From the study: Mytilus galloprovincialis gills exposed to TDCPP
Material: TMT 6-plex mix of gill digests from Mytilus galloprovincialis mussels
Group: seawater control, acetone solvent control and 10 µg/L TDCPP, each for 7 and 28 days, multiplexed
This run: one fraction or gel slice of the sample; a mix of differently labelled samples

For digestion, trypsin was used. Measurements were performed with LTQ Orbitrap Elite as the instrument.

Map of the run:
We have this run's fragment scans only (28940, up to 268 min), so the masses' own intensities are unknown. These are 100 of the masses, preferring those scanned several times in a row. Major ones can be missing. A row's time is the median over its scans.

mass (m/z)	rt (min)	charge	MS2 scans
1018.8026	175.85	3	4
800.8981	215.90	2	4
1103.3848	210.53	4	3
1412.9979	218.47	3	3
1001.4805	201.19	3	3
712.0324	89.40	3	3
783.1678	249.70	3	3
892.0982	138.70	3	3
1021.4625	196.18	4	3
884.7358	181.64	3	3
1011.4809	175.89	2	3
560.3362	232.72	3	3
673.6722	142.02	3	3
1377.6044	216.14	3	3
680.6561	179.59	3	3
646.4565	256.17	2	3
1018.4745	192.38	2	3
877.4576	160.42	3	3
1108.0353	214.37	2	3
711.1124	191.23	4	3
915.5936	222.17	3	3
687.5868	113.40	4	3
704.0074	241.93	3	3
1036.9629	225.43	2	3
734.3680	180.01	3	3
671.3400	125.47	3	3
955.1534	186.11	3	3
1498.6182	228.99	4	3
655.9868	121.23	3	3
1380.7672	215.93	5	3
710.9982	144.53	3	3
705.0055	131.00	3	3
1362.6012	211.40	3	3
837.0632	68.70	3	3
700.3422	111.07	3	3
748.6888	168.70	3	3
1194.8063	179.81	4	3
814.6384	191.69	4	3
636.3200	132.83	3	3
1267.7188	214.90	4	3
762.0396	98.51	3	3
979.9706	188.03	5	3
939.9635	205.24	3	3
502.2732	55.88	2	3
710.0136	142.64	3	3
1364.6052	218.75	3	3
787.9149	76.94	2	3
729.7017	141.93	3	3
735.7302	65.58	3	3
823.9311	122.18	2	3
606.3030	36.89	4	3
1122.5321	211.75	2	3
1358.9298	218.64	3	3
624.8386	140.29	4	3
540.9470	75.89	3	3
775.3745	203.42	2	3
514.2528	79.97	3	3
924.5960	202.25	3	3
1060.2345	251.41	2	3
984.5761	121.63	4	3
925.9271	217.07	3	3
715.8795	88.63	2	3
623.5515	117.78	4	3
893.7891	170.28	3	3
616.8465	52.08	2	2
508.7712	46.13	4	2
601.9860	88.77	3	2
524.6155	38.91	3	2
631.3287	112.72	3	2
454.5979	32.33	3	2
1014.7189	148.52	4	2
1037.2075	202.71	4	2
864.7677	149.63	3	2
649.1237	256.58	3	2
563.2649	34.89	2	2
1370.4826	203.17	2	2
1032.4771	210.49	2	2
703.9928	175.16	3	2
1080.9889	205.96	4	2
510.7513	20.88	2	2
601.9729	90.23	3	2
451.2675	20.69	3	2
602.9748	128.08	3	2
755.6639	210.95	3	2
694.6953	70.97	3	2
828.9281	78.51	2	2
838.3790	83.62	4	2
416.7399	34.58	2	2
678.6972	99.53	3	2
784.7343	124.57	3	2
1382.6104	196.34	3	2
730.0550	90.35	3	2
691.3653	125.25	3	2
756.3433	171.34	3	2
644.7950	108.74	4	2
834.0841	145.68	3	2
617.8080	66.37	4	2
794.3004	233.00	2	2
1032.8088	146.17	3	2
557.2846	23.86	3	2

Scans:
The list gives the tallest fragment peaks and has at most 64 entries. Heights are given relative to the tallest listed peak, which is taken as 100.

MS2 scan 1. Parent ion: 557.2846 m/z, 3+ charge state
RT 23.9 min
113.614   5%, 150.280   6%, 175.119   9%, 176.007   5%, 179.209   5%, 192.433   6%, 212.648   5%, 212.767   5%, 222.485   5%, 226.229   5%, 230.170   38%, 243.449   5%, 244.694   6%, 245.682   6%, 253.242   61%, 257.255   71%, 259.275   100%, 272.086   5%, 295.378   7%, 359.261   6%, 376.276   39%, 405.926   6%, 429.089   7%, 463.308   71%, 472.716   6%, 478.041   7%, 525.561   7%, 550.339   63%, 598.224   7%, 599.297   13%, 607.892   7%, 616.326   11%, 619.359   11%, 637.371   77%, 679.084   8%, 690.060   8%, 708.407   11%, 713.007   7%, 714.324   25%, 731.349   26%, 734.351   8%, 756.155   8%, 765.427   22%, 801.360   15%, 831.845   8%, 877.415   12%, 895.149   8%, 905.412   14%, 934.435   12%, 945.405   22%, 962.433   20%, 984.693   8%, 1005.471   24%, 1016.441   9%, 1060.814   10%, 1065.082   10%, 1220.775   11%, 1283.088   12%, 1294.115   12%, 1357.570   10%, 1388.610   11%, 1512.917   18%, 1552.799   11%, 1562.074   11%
Best candidate: [TMT6plex]-RDDDSSGASSSK[TMT6plex]
Estimated probability: 0.99
Next best: n/a
From: Cullin 3 (MGAL_10B033230, A0A8B6EPH2)
Fragment assignments: y4 637.37; y2 463.31; y3 550.34; y1 376.28; cleaved tag 230.17; b4 731.35; b4-NH3 714.32; y6 765.43; b7-NH3 945.41; b7 962.43; b5-NH3 801.36; b6 905.41; b3-NH3 599.30; a7 934.44; a6 877.42; b3 616.33; y5 708.41; y4-H2O 619.36; b8-NH3 1016.44; b7-H2O^2+ 472.72

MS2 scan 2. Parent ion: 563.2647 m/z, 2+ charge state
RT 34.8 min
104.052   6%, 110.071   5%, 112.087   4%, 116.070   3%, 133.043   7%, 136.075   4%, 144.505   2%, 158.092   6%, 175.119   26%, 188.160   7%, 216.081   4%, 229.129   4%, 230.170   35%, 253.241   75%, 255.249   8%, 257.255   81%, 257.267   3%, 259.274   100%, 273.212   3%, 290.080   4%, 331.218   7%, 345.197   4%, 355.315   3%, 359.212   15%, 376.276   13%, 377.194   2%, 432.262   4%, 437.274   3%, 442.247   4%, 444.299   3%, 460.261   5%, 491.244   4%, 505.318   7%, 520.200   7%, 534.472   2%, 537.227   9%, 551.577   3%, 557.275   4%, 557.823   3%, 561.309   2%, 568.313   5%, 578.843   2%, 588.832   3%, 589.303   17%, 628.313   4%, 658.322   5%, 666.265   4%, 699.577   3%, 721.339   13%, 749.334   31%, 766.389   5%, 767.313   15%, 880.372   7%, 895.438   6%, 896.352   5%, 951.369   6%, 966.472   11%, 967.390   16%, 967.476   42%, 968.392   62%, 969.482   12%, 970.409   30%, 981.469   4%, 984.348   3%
Best candidate: [TMT6plex]-ETEC[Carbamidomethyl]MAR
Estimated probability: 0.99
Next best: n/a
From: Dynein heavy chain, axonemal (MGAL_10B002493, A0A8B6FN07)
Fragment assignments: cleaved tag 230.17; b4 749.33; y1 175.12; b3 589.30; y6 767.31; b1 359.21; a4 721.34; y4 537.23; C(cam) immonium 133.04; y4-NH3 520.20; a1 331.22; b5 880.37; y1-NH3 158.09; M immonium 104.05; b2 460.26; a2 432.26; y5 666.27; b2-H2O 442.25; y2-NH3 229.13; R-NH3 immonium 112.09; y3 377.19; a3 561.31

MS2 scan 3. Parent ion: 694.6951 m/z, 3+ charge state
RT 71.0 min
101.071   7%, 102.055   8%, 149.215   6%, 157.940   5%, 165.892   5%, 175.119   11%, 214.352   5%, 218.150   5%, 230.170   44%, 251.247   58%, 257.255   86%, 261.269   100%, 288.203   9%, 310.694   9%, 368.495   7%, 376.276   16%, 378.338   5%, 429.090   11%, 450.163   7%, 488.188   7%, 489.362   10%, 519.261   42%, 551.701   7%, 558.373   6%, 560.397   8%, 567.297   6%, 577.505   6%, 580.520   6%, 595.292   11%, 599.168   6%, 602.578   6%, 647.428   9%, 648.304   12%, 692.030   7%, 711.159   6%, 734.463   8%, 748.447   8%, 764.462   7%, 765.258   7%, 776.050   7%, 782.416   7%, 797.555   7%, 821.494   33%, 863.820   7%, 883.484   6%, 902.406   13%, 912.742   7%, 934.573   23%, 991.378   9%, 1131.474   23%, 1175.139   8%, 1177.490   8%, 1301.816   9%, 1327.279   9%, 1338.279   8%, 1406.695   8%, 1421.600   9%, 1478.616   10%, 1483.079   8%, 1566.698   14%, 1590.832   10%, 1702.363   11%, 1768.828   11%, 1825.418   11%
Best candidate: [TMT6plex]-SSDERDNDISSSAIK[TMT6plex]
Estimated probability: 0.99
Next best: n/a
From: Phosphoinositide phospholipase C (MGAL_10B076916, A0A8B6EKP0)
Fragment assignments: cleaved tag 230.17; b3 519.26; y6 821.49; y7 934.57; b8-NH3 1131.47; y1 376.28; b6-NH3 902.41; b4 648.30; y2 489.36; y4 647.43; y5 734.46; E immonium 102.06; y3 560.40; y12^2+ 782.42

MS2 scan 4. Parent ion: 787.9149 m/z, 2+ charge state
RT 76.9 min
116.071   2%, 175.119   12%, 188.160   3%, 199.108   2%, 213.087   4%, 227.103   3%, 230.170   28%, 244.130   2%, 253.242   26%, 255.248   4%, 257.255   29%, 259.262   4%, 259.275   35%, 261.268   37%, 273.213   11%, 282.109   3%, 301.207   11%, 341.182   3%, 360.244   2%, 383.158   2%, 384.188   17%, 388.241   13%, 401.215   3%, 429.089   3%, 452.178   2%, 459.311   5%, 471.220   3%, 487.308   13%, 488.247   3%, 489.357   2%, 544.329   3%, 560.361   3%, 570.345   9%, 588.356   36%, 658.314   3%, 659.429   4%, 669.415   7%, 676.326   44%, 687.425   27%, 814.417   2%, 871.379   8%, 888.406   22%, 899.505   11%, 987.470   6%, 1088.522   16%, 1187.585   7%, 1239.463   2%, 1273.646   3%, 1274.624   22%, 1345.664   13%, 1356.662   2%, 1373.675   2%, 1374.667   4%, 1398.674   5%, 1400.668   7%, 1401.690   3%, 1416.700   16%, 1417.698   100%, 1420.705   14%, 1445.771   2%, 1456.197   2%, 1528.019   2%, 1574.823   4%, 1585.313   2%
Best candidate: [TMT6plex]-ASVTVPDSTSPER
Estimated probability: 0.99
Next best: n/a
From: Heterogeneous nuclear ribonucleoprotein K (MGAL_10B008791, A0A8B6C7D8)
Fragment assignments: y6 676.33; b4 588.36; cleaved tag 230.17; b5 687.43; y8 888.41; y12 1274.62; y3-NH3 384.19; y10 1088.52; b3 487.31; b2 388.24; y1 175.12; a1 273.21; b7 899.51; b1 301.21; b4-H2O 570.35; y8-NH3 871.38; y11 1187.59; b5-H2O 669.42; y9 987.47; a3 459.31; precursor 1574.82; internal PD 213.09; a5 659.43; a4 560.36; y6-H2O 658.31; y4-NH3 471.22; y3 401.22; internal PE 227.10; y4 488.25; a2 360.24; internal PE-CO 199.11

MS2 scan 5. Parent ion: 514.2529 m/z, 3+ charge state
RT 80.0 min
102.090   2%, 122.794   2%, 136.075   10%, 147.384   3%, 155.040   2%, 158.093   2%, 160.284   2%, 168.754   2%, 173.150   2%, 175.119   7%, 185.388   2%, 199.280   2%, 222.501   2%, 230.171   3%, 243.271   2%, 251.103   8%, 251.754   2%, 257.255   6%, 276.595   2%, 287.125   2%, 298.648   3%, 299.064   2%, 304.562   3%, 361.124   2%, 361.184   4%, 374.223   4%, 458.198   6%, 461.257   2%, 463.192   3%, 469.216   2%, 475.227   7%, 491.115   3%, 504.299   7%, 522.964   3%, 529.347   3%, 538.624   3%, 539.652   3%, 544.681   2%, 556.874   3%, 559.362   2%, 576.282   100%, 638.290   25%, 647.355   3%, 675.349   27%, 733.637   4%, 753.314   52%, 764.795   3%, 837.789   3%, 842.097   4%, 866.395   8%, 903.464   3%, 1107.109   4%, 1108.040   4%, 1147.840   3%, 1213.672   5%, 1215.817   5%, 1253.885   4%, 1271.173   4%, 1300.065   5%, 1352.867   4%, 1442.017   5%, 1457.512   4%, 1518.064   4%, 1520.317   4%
Best candidate: [TMT6plex]-GSSDVIDYNGER
Estimated probability: 0.99
Next best: n/a
From: Protein disulfide-isomerase (MGAL_10B011470, A0A8B6EJ02)
Fragment assignments: b4 576.28; y6 753.31; b5 675.35; y5 638.29; Y immonium 136.08; y7 866.40; y1 175.12; y4 475.23; y4-NH3 458.20; y3 361.18; b2 374.22; cleaved tag 230.17; a5 647.36; b7 903.46; b3 461.26; y1-NH3 158.09

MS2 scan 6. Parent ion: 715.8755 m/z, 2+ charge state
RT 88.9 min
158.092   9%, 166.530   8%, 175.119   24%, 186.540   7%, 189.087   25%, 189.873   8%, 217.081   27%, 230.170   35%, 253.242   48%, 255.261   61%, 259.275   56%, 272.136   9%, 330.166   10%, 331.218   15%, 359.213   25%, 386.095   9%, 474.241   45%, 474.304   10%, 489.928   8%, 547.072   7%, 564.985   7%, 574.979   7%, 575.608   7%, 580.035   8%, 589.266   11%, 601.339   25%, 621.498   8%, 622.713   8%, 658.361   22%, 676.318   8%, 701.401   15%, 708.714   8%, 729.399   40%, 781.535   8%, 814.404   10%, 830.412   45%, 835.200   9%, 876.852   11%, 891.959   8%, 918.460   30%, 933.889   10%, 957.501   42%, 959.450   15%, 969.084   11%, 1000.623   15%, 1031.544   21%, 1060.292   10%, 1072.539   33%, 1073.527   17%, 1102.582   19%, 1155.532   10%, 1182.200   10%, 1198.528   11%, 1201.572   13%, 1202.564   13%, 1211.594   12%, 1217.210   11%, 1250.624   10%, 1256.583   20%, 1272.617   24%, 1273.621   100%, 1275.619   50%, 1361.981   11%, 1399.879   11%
Best candidate: [TMT6plex]-ELEGALDNANR
Estimated probability: 0.99
Next best: n/a
From: Paramyosin (O96064)
Fragment assignments: y4 474.24; y8 830.41; b7 957.50; b5 729.40; cleaved tag 230.17; y10 1072.54; b1 359.21; b3 601.34; y1 175.12; b4 658.36; y9 959.45; a1 331.22; a5 701.40; y5 589.27; y2-NH3 272.14; y1-NH3 158.09

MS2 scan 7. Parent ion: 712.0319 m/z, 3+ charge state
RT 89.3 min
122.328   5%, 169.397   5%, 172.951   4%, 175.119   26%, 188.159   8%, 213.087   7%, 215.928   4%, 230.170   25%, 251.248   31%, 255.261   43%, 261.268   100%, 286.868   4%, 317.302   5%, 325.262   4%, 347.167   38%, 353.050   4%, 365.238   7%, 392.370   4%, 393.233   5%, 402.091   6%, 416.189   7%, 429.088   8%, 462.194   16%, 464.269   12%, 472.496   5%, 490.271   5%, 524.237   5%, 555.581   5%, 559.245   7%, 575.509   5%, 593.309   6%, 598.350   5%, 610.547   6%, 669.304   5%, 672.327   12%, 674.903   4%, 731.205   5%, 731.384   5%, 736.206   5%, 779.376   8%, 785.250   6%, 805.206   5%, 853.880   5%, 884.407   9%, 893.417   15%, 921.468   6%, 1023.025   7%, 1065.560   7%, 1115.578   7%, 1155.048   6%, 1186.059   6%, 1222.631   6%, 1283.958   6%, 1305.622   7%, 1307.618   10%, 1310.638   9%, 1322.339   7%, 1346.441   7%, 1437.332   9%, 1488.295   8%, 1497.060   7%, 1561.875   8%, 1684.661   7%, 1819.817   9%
Best candidate: [TMT6plex]-YAEGENK[TMT6plex]PDLPN[Deamidated]GDR
Estimated probability: 0.99
Next best: n/a
From: VWFC domain-containing protein (MGAL_10B074676, A0A8B6EZH8)
Fragment assignments: y3 347.17; y1 175.12; cleaved tag 230.17; y4 462.19; b6 893.42; y6 672.33; b2 464.27; y8 884.41; b5 779.38; y5 559.25; a1 365.24; b3 593.31; b1 393.23

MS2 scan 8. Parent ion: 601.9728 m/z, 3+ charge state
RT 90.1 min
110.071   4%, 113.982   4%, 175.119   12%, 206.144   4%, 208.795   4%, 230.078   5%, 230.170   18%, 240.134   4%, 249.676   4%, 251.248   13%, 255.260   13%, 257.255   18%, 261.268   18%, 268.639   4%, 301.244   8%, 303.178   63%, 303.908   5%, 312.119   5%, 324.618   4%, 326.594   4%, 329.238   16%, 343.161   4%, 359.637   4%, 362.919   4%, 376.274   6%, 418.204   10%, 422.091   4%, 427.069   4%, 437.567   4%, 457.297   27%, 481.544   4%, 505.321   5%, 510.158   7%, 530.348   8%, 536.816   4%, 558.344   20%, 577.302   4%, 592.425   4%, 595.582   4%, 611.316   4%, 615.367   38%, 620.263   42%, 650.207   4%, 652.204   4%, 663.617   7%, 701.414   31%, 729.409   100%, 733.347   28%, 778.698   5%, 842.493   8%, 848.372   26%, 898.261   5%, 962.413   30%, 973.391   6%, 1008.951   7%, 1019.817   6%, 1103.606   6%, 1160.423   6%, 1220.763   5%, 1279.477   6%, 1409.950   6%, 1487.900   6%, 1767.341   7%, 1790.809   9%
Best candidate: [TMT6plex]-VQTGNINDLSDDQR
Estimated probability: 0.99
Next best: n/a
From: phenylalanine--tRNA ligase (MGAL_10B027960, A0A8B6EBF2)
Fragment assignments: b5 729.41; y2 303.18; y5 620.26; b4 615.37; a5 701.41; y8 962.41; y6 733.35; b2 457.30; y7 848.37; b3 558.34; cleaved tag 230.17; b1 329.24; y1 175.12; y3 418.20; b6 842.49; a3 530.35; a1 301.24; internal ND 230.08; internal IND 343.16

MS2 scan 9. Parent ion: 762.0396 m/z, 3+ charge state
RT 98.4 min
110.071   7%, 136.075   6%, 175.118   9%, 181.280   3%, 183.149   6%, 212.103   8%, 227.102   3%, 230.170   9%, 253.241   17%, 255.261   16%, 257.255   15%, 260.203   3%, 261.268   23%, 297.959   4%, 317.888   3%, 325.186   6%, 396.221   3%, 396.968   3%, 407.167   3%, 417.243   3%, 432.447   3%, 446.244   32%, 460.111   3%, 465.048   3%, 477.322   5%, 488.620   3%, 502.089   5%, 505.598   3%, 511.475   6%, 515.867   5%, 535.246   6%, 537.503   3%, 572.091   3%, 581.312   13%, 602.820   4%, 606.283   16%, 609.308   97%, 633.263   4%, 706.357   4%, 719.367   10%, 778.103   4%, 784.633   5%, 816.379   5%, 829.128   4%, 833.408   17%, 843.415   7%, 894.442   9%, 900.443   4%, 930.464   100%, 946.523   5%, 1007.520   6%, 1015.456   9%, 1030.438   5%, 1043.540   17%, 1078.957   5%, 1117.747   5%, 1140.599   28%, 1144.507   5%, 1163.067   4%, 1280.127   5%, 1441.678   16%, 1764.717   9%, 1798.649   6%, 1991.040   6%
Best candidate: [TMT6plex]-SEYPHGDEPLPNLASGSER
Estimated probability: 0.99
Next best: n/a
From: Protein phosphatase 1 regulatory subunit 32 (MGAL_10B083336, A0A8B6DUH0)
Fragment assignments: y9 930.46; b3 609.31; b2 446.24; y11 1140.60; y8 833.41; y10 1043.54; y14 1441.68; y6 606.28; a3 581.31; y7 719.37; y1 175.12; b7 1015.46; cleaved tag 230.17; internal PN 212.10; H immonium 110.07; b5 843.42; y5 535.25; internal LPN 325.19; Y immonium 136.08; y8-NH3 816.38; b8 1144.51; b6 900.44; b4 706.36; internal PHGDEP 633.26; internal EP 227.10; internal PHGD 407.17; internal PNLA 396.22

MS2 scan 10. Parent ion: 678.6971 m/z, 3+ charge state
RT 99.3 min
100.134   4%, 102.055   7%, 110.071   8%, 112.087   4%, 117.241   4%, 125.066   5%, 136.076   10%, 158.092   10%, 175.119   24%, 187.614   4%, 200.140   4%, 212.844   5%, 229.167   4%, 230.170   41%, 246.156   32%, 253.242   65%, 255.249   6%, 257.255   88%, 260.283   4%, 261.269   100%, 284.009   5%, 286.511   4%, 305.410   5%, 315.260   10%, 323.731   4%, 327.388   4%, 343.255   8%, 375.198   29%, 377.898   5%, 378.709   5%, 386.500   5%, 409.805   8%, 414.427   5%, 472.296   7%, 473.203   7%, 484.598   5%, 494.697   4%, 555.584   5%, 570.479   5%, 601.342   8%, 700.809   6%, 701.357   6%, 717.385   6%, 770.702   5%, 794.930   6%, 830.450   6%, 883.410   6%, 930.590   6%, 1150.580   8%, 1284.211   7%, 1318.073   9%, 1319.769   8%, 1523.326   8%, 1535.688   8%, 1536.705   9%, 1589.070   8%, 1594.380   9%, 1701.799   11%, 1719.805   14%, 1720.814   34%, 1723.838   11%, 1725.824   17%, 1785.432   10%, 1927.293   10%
Best candidate: [TMT6plex]-IEEETK[TMT6plex]NELDEAR
Estimated probability: 0.99
Next best: n/a
From: Phosphatidylinositol transfer protein N-terminal domain-containing protein (MGAL_10B017931, A0A8B6HP84)
Fragment assignments: cleaved tag 230.17; y2 246.16; y3 375.20; y1 175.12; a1 315.26; y1-NH3 158.09; b3 601.34; b1 343.26; b2 472.30; y4-NH3 473.20; E immonium 102.06; y10^2+ 717.39; b10^2+ 830.45; R-NH3 immonium 112.09

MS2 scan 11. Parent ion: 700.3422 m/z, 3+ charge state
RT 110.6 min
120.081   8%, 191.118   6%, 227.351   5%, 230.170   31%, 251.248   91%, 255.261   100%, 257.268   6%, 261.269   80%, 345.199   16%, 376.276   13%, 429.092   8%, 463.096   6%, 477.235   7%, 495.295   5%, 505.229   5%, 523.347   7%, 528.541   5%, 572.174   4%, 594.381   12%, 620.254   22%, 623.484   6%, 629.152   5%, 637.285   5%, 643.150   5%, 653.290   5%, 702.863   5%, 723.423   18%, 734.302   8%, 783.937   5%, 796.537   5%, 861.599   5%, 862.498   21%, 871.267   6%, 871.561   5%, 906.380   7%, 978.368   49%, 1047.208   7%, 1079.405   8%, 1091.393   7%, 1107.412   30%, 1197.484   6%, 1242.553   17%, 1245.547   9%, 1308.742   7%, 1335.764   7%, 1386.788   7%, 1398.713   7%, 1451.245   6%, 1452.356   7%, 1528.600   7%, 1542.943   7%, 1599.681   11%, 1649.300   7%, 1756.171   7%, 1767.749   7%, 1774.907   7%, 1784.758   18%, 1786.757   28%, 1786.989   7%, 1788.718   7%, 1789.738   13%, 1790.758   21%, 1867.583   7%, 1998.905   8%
Best candidate: [TMT6plex]-DC[Carbamidomethyl]DNEDELREAFK[TMT6plex]
Estimated probability: 0.99
Next best: n/a
From: Sulfhydryl light chain (MGAL_10B062531, A0A8B6FVU8)
Fragment assignments: b6 978.37; cleaved tag 230.17; b7 1107.41; b3 620.25; y5-NH3 862.50; y4 723.42; b1 345.20; y1 376.28; y3 594.38; b4 734.30; F immonium 120.08; a2 477.24; y2 523.35; b2 505.23

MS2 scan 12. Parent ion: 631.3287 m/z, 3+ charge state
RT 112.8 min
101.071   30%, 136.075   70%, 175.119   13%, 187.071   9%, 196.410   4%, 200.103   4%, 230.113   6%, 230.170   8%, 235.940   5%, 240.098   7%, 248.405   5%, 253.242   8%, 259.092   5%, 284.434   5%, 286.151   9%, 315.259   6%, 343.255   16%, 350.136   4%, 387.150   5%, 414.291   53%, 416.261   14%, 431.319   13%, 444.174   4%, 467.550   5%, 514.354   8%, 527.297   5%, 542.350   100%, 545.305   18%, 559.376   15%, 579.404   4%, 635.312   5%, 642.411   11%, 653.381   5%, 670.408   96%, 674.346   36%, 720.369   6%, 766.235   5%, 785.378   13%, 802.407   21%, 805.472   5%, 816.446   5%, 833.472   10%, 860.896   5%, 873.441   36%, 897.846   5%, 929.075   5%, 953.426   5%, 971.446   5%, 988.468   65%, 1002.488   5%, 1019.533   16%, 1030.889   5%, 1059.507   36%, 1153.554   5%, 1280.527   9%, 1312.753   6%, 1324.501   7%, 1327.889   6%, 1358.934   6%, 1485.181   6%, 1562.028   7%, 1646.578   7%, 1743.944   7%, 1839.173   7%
Best candidate: [TMT6plex]-LAQQYADAQEEIQR
Estimated probability: 0.99
Next best: n/a
From: Radixin (MGAL_10B004859, A0A8B6D723)
Fragment assignments: b3 542.35; b4 670.41; Y immonium 136.08; y8 988.47; b2 414.29; y5 674.35; y7 873.44; y9 1059.51; Q immonium 101.07; y6 802.41; y4 545.31; b7 1019.53; b1 343.26; y3 416.26; y6-NH3 785.38; y1 175.12; a4 642.41; b5 833.47; y2-NH3 286.15; internal AD 187.07; cleaved tag 230.17; a3 514.35; a1 315.26; y8-NH3 971.45; b5-NH3 816.45; internal EE 259.09; a5 805.47; internal QEE 387.15; b4-NH3 653.38; y4-H2O 527.30; internal AQ 200.10; internal YAD 350.14; internal DAQE 444.17

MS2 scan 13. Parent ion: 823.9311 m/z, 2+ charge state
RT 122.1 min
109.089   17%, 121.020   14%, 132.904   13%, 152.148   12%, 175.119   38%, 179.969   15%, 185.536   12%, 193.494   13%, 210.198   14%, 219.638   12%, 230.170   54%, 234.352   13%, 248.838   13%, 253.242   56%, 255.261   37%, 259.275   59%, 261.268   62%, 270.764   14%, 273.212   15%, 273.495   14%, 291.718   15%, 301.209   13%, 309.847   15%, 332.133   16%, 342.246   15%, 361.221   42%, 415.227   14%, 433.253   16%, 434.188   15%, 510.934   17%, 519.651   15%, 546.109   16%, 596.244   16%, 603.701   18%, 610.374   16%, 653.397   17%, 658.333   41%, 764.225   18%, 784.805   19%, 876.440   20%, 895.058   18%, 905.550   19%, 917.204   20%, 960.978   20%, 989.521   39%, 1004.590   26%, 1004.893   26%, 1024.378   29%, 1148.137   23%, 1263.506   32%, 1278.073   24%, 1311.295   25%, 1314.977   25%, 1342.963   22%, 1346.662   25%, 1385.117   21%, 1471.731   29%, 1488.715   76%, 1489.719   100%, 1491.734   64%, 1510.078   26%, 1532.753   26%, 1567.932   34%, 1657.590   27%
Best candidate: [TMT6plex]-ANQDLASELDSVR
Estimated probability: 0.90
Next best: n/a
From: Uncharacterized protein (MGAL_10B048308, A0A8B6EZ72)
Fragment assignments: cleaved tag 230.17; y3 361.22; b4 658.33; y9 989.52; y1 175.12; y12 1346.66; y8 876.44; a1 273.21; b1 301.21

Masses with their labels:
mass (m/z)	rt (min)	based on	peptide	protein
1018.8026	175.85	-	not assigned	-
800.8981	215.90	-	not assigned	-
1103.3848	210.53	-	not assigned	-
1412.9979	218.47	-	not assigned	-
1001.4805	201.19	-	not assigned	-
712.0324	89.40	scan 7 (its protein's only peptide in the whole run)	[TMT6plex]-YAEGENK[TMT6plex]PDLPN[Deamidated]GDR	VWFC domain-containing protein (A0A8B6EZH8) (rests on one peptide)
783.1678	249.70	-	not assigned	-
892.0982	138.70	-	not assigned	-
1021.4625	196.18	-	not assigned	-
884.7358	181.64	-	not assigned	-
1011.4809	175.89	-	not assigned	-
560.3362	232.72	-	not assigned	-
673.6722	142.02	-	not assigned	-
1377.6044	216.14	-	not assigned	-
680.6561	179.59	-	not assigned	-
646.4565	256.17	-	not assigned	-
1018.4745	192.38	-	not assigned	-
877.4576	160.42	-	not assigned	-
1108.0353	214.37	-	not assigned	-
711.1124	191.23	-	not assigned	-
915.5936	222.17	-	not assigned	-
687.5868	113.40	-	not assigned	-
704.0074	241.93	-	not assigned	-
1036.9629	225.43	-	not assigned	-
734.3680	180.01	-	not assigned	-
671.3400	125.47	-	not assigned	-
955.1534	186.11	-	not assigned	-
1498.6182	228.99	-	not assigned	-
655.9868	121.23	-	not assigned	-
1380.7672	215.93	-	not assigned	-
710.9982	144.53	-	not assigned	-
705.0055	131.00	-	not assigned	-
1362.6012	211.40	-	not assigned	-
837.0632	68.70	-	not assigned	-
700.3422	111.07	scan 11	[TMT6plex]-DC[Carbamidomethyl]DNEDELREAFK[TMT6plex]	Sulfhydryl light chain (A0A8B6FVU8)
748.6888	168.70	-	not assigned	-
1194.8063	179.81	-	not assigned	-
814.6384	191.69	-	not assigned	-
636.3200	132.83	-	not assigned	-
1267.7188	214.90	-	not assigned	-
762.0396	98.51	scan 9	[TMT6plex]-SEYPHGDEPLPNLASGSER	Protein phosphatase 1 regulatory subunit 32 (A0A8B6DUH0)
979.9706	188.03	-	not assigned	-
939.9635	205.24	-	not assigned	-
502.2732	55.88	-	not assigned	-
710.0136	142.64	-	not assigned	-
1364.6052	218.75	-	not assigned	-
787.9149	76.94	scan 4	[TMT6plex]-ASVTVPDSTSPER	Heterogeneous nuclear ribonucleoprotein K (A0A8B6C7D8)
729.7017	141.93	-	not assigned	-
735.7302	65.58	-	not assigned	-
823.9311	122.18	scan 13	[TMT6plex]-ANQDLASELDSVR	Uncharacterized protein (A0A8B6EZ72)
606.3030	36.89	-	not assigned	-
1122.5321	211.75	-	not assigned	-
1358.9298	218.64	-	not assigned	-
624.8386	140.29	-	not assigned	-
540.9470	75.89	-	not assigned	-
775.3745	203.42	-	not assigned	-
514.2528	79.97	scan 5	[TMT6plex]-GSSDVIDYNGER	Protein disulfide-isomerase (A0A8B6EJ02)
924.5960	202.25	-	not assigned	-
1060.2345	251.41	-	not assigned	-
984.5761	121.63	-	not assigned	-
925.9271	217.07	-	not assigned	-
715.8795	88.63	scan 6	[TMT6plex]-ELEGALDNANR	Paramyosin (O96064)
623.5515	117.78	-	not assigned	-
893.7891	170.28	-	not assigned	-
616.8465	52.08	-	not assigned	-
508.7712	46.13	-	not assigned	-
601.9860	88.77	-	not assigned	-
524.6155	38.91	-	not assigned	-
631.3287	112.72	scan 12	[TMT6plex]-LAQQYADAQEEIQR	Radixin (A0A8B6D723)
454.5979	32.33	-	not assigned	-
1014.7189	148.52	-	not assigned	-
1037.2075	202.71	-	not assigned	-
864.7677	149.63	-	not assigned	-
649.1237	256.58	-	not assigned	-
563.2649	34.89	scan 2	[TMT6plex]-ETEC[Carbamidomethyl]MAR	Dynein heavy chain, axonemal (A0A8B6FN07)
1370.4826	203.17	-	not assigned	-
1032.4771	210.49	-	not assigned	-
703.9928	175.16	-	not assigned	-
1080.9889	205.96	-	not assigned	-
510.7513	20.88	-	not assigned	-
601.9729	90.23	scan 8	[TMT6plex]-VQTGNINDLSDDQR	phenylalanine--tRNA ligase (A0A8B6EBF2)
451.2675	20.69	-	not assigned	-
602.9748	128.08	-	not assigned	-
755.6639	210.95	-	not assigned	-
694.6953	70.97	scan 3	[TMT6plex]-SSDERDNDISSSAIK[TMT6plex]	Phosphoinositide phospholipase C (A0A8B6EKP0)
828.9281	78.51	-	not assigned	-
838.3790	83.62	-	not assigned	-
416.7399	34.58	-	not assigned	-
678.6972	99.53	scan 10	[TMT6plex]-IEEETK[TMT6plex]NELDEAR	Phosphatidylinositol transfer protein N-terminal domain-containing protein (A0A8B6HP84)
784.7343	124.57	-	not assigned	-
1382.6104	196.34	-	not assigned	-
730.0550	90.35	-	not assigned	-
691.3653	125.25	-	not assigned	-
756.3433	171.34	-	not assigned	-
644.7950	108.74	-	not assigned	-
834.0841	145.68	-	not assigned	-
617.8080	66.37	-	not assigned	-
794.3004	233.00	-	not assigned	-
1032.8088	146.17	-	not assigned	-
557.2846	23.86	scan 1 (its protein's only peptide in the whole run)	[TMT6plex]-RDDDSSGASSSK[TMT6plex]	Cullin 3 (A0A8B6EPH2) (rests on one peptide)

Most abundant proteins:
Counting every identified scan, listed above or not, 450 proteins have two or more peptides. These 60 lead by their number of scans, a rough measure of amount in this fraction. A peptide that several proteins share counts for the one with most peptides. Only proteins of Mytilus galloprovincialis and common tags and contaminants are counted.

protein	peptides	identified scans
Rootletin (MGAL_10B030738, A0A8B6DTX0)	45	55
Uncharacterized protein (MGAL_10B077567, A0A8B6HIV7)	27	46
Spectrin alpha (MGAL_10B045158, A0A8B6D810)	22	26
Paramyosin (O96064)	21	26
Myosin heavy chain (MGAL_10B062845, A0A8B6EPW8)	19	25
Collagen, type VI, alpha (MGAL_10B022863, A0A8B6H779)	17	20
Myosin heavy chain (MHC, Q9U0S7)	16	19
Dynein heavy chain, axonemal (MGAL_10B063050, A0A8B6DPS1)	15	17
SCO-spondin (MGAL_10B040589, A0A8B6DPQ0)	13	16
Na(+)/H(+) exchange regulatory cofactor NHE-RF1 (MGAL_10B090183, A0A8B6EU84)	8	15
Actin (MGAL_10B092169A, A0A8B6GYR0)	8	14
Major vault protein (MGAL_10B062589, A0A8B6C847)	12	13
Tropomyosin (P91958)	11	12
Spectrin beta chain (MGAL_10B079156, A0A8B6DD73)	11	12
Golgin subfamily B member 1 (MGAL_10B045670, A0A8B6HSS0)	11	11
Heparan sulfate proteoglycan 2 (Perlecan) (MGAL_10B082162, A0A8B6H9R0)	10	11
Heat shock protein 90 (hsp90-2, C0Z203)	9	11
Meiosis-specific nuclear structural protein 1 (MGAL_10B002829, A0A8B6FQY4)	10	10
Tektin (MGAL_10B039022, A0A8B6CY60)	9	10
Actinin alpha (MGAL_10B074205, A0A8B6H3U1)	8	10
Protein disulfide-isomerase (MGAL_10B011470, A0A8B6EJ02)	7	10
Endonuclease/exonuclease/phosphatase domain-containing protein (MGAL_10B017030, A0A8B6C964)	8	9
EF-hand domain-containing protein (MGAL_10B074860, A0A8B6GHU1)	7	9
Uncharacterized protein (AM593_06205, A0A3L5TQ24)	7	9
Rootletin (MGAL_10B045041, A0A8B6DSH5)	5	9
Golgi apparatus protein 1 (MGAL_10B091160, A0A8B6HJY5)	8	8
Collagen, type II, alpha (MGAL_10B034337, A0A8B6FD83)	7	8
Radixin (MGAL_10B004859, A0A8B6D723)	6	8
Tektin (MGAL_10B037938, A0A8B6HQ37)	6	8
Tubulin beta chain (MGAL_10B065237, A0A8B6EYF6)	4	8
Uncharacterized protein (MGAL_10B054671, A0A8B6E647)	7	7
Talin (MGAL_10B081162, A0A8B6F0P5)	7	7
Coiled-coil domain-containing protein 39 (MGAL_10B087466, A0A8B6DXB5)	7	7
Heat shock protein 90kDa beta (MGAL_10B072105, A0A8B6BR27)	7	7
Mitochondria-eating protein (MGAL_10B062351, A0A8B6E895)	7	7
Transitional endoplasmic reticulum ATPase (MGAL_10B073396, A0A8B6DJV9)	7	7
Peroxin-19 (MGAL_10B046529, A0A8B6H8H9)	6	7
Cellular nucleic acid-binding protein (MGAL_10B003447, A0A8B6EM47)	6	7
Collagen, type I, alpha (MGAL_10B045976, A0A8B6F890)	5	7
Heat shock 70kDa protein 1/8 (MGAL_10B072421, A0A8B6E734)	5	7
Leucyl aminopeptidase (MGAL_10B063438, A0A8B6EFR5)	5	7
Protein disulfide-isomerase (MGAL_10B041861, A0A8B6G1S8)	5	7
Heterogeneous nuclear ribonucleoprotein K (MGAL_10B008791, A0A8B6C7D8)	5	7
Tubulin alpha chain (MGAL_10B051705, A0A8B6E981)	4	7
Uncharacterized protein (AM593_04984, A0A3R5Q1G5)	4	7
Filamin (MGAL_10B000650, A0A8B6DL76)	6	6
Laminin, beta 1 (MGAL_10B068290, A0A8B6D042)	6	6
Heparan sulfate proteoglycan 2 (Perlecan) (MGAL_10B066868, A0A8B6E7A6)	6	6
Rieske domain-containing protein (MGAL_10B086507, A0A8B6CDT6)	6	6
Cilia- and flagella-associated protein 45 (MGAL_10B036346, A0A8B6EZW6)	6	6
ATP synthase subunit alpha (MGAL_10B056553, A0A8B6CRC1)	6	6
Isocitrate dehydrogenase [NADP] (MGAL_10B004483, I1VYX3)	6	6
U-box domain-containing protein (MGAL_10B000890, A0A8B6HT28)	6	6
Fibrillin 1 (MGAL_10B036187, A0A8B6GUZ8)	5	6
Sulfhydryl light chain (MGAL_10B062531, A0A8B6FVU8)	5	6
Outer dynein arm-docking complex subunit 4 (MGAL_10B020476, A0A8B6DRX3)	5	6
Flotillin (MGAL_10B054607, A0A8B6BIE8)	5	6
Uncharacterized protein (MGAL_10B083169, A0A8B6CU91)	5	6
Epidermal growth factor receptor kinase substrate 8 (MGAL_10B049922, A0A8B6GL66)	5	6
glutamine--fructose-6-phosphate transaminase (isomerizing) (MGAL_10B021185, A0A8B6F0E5)	5	6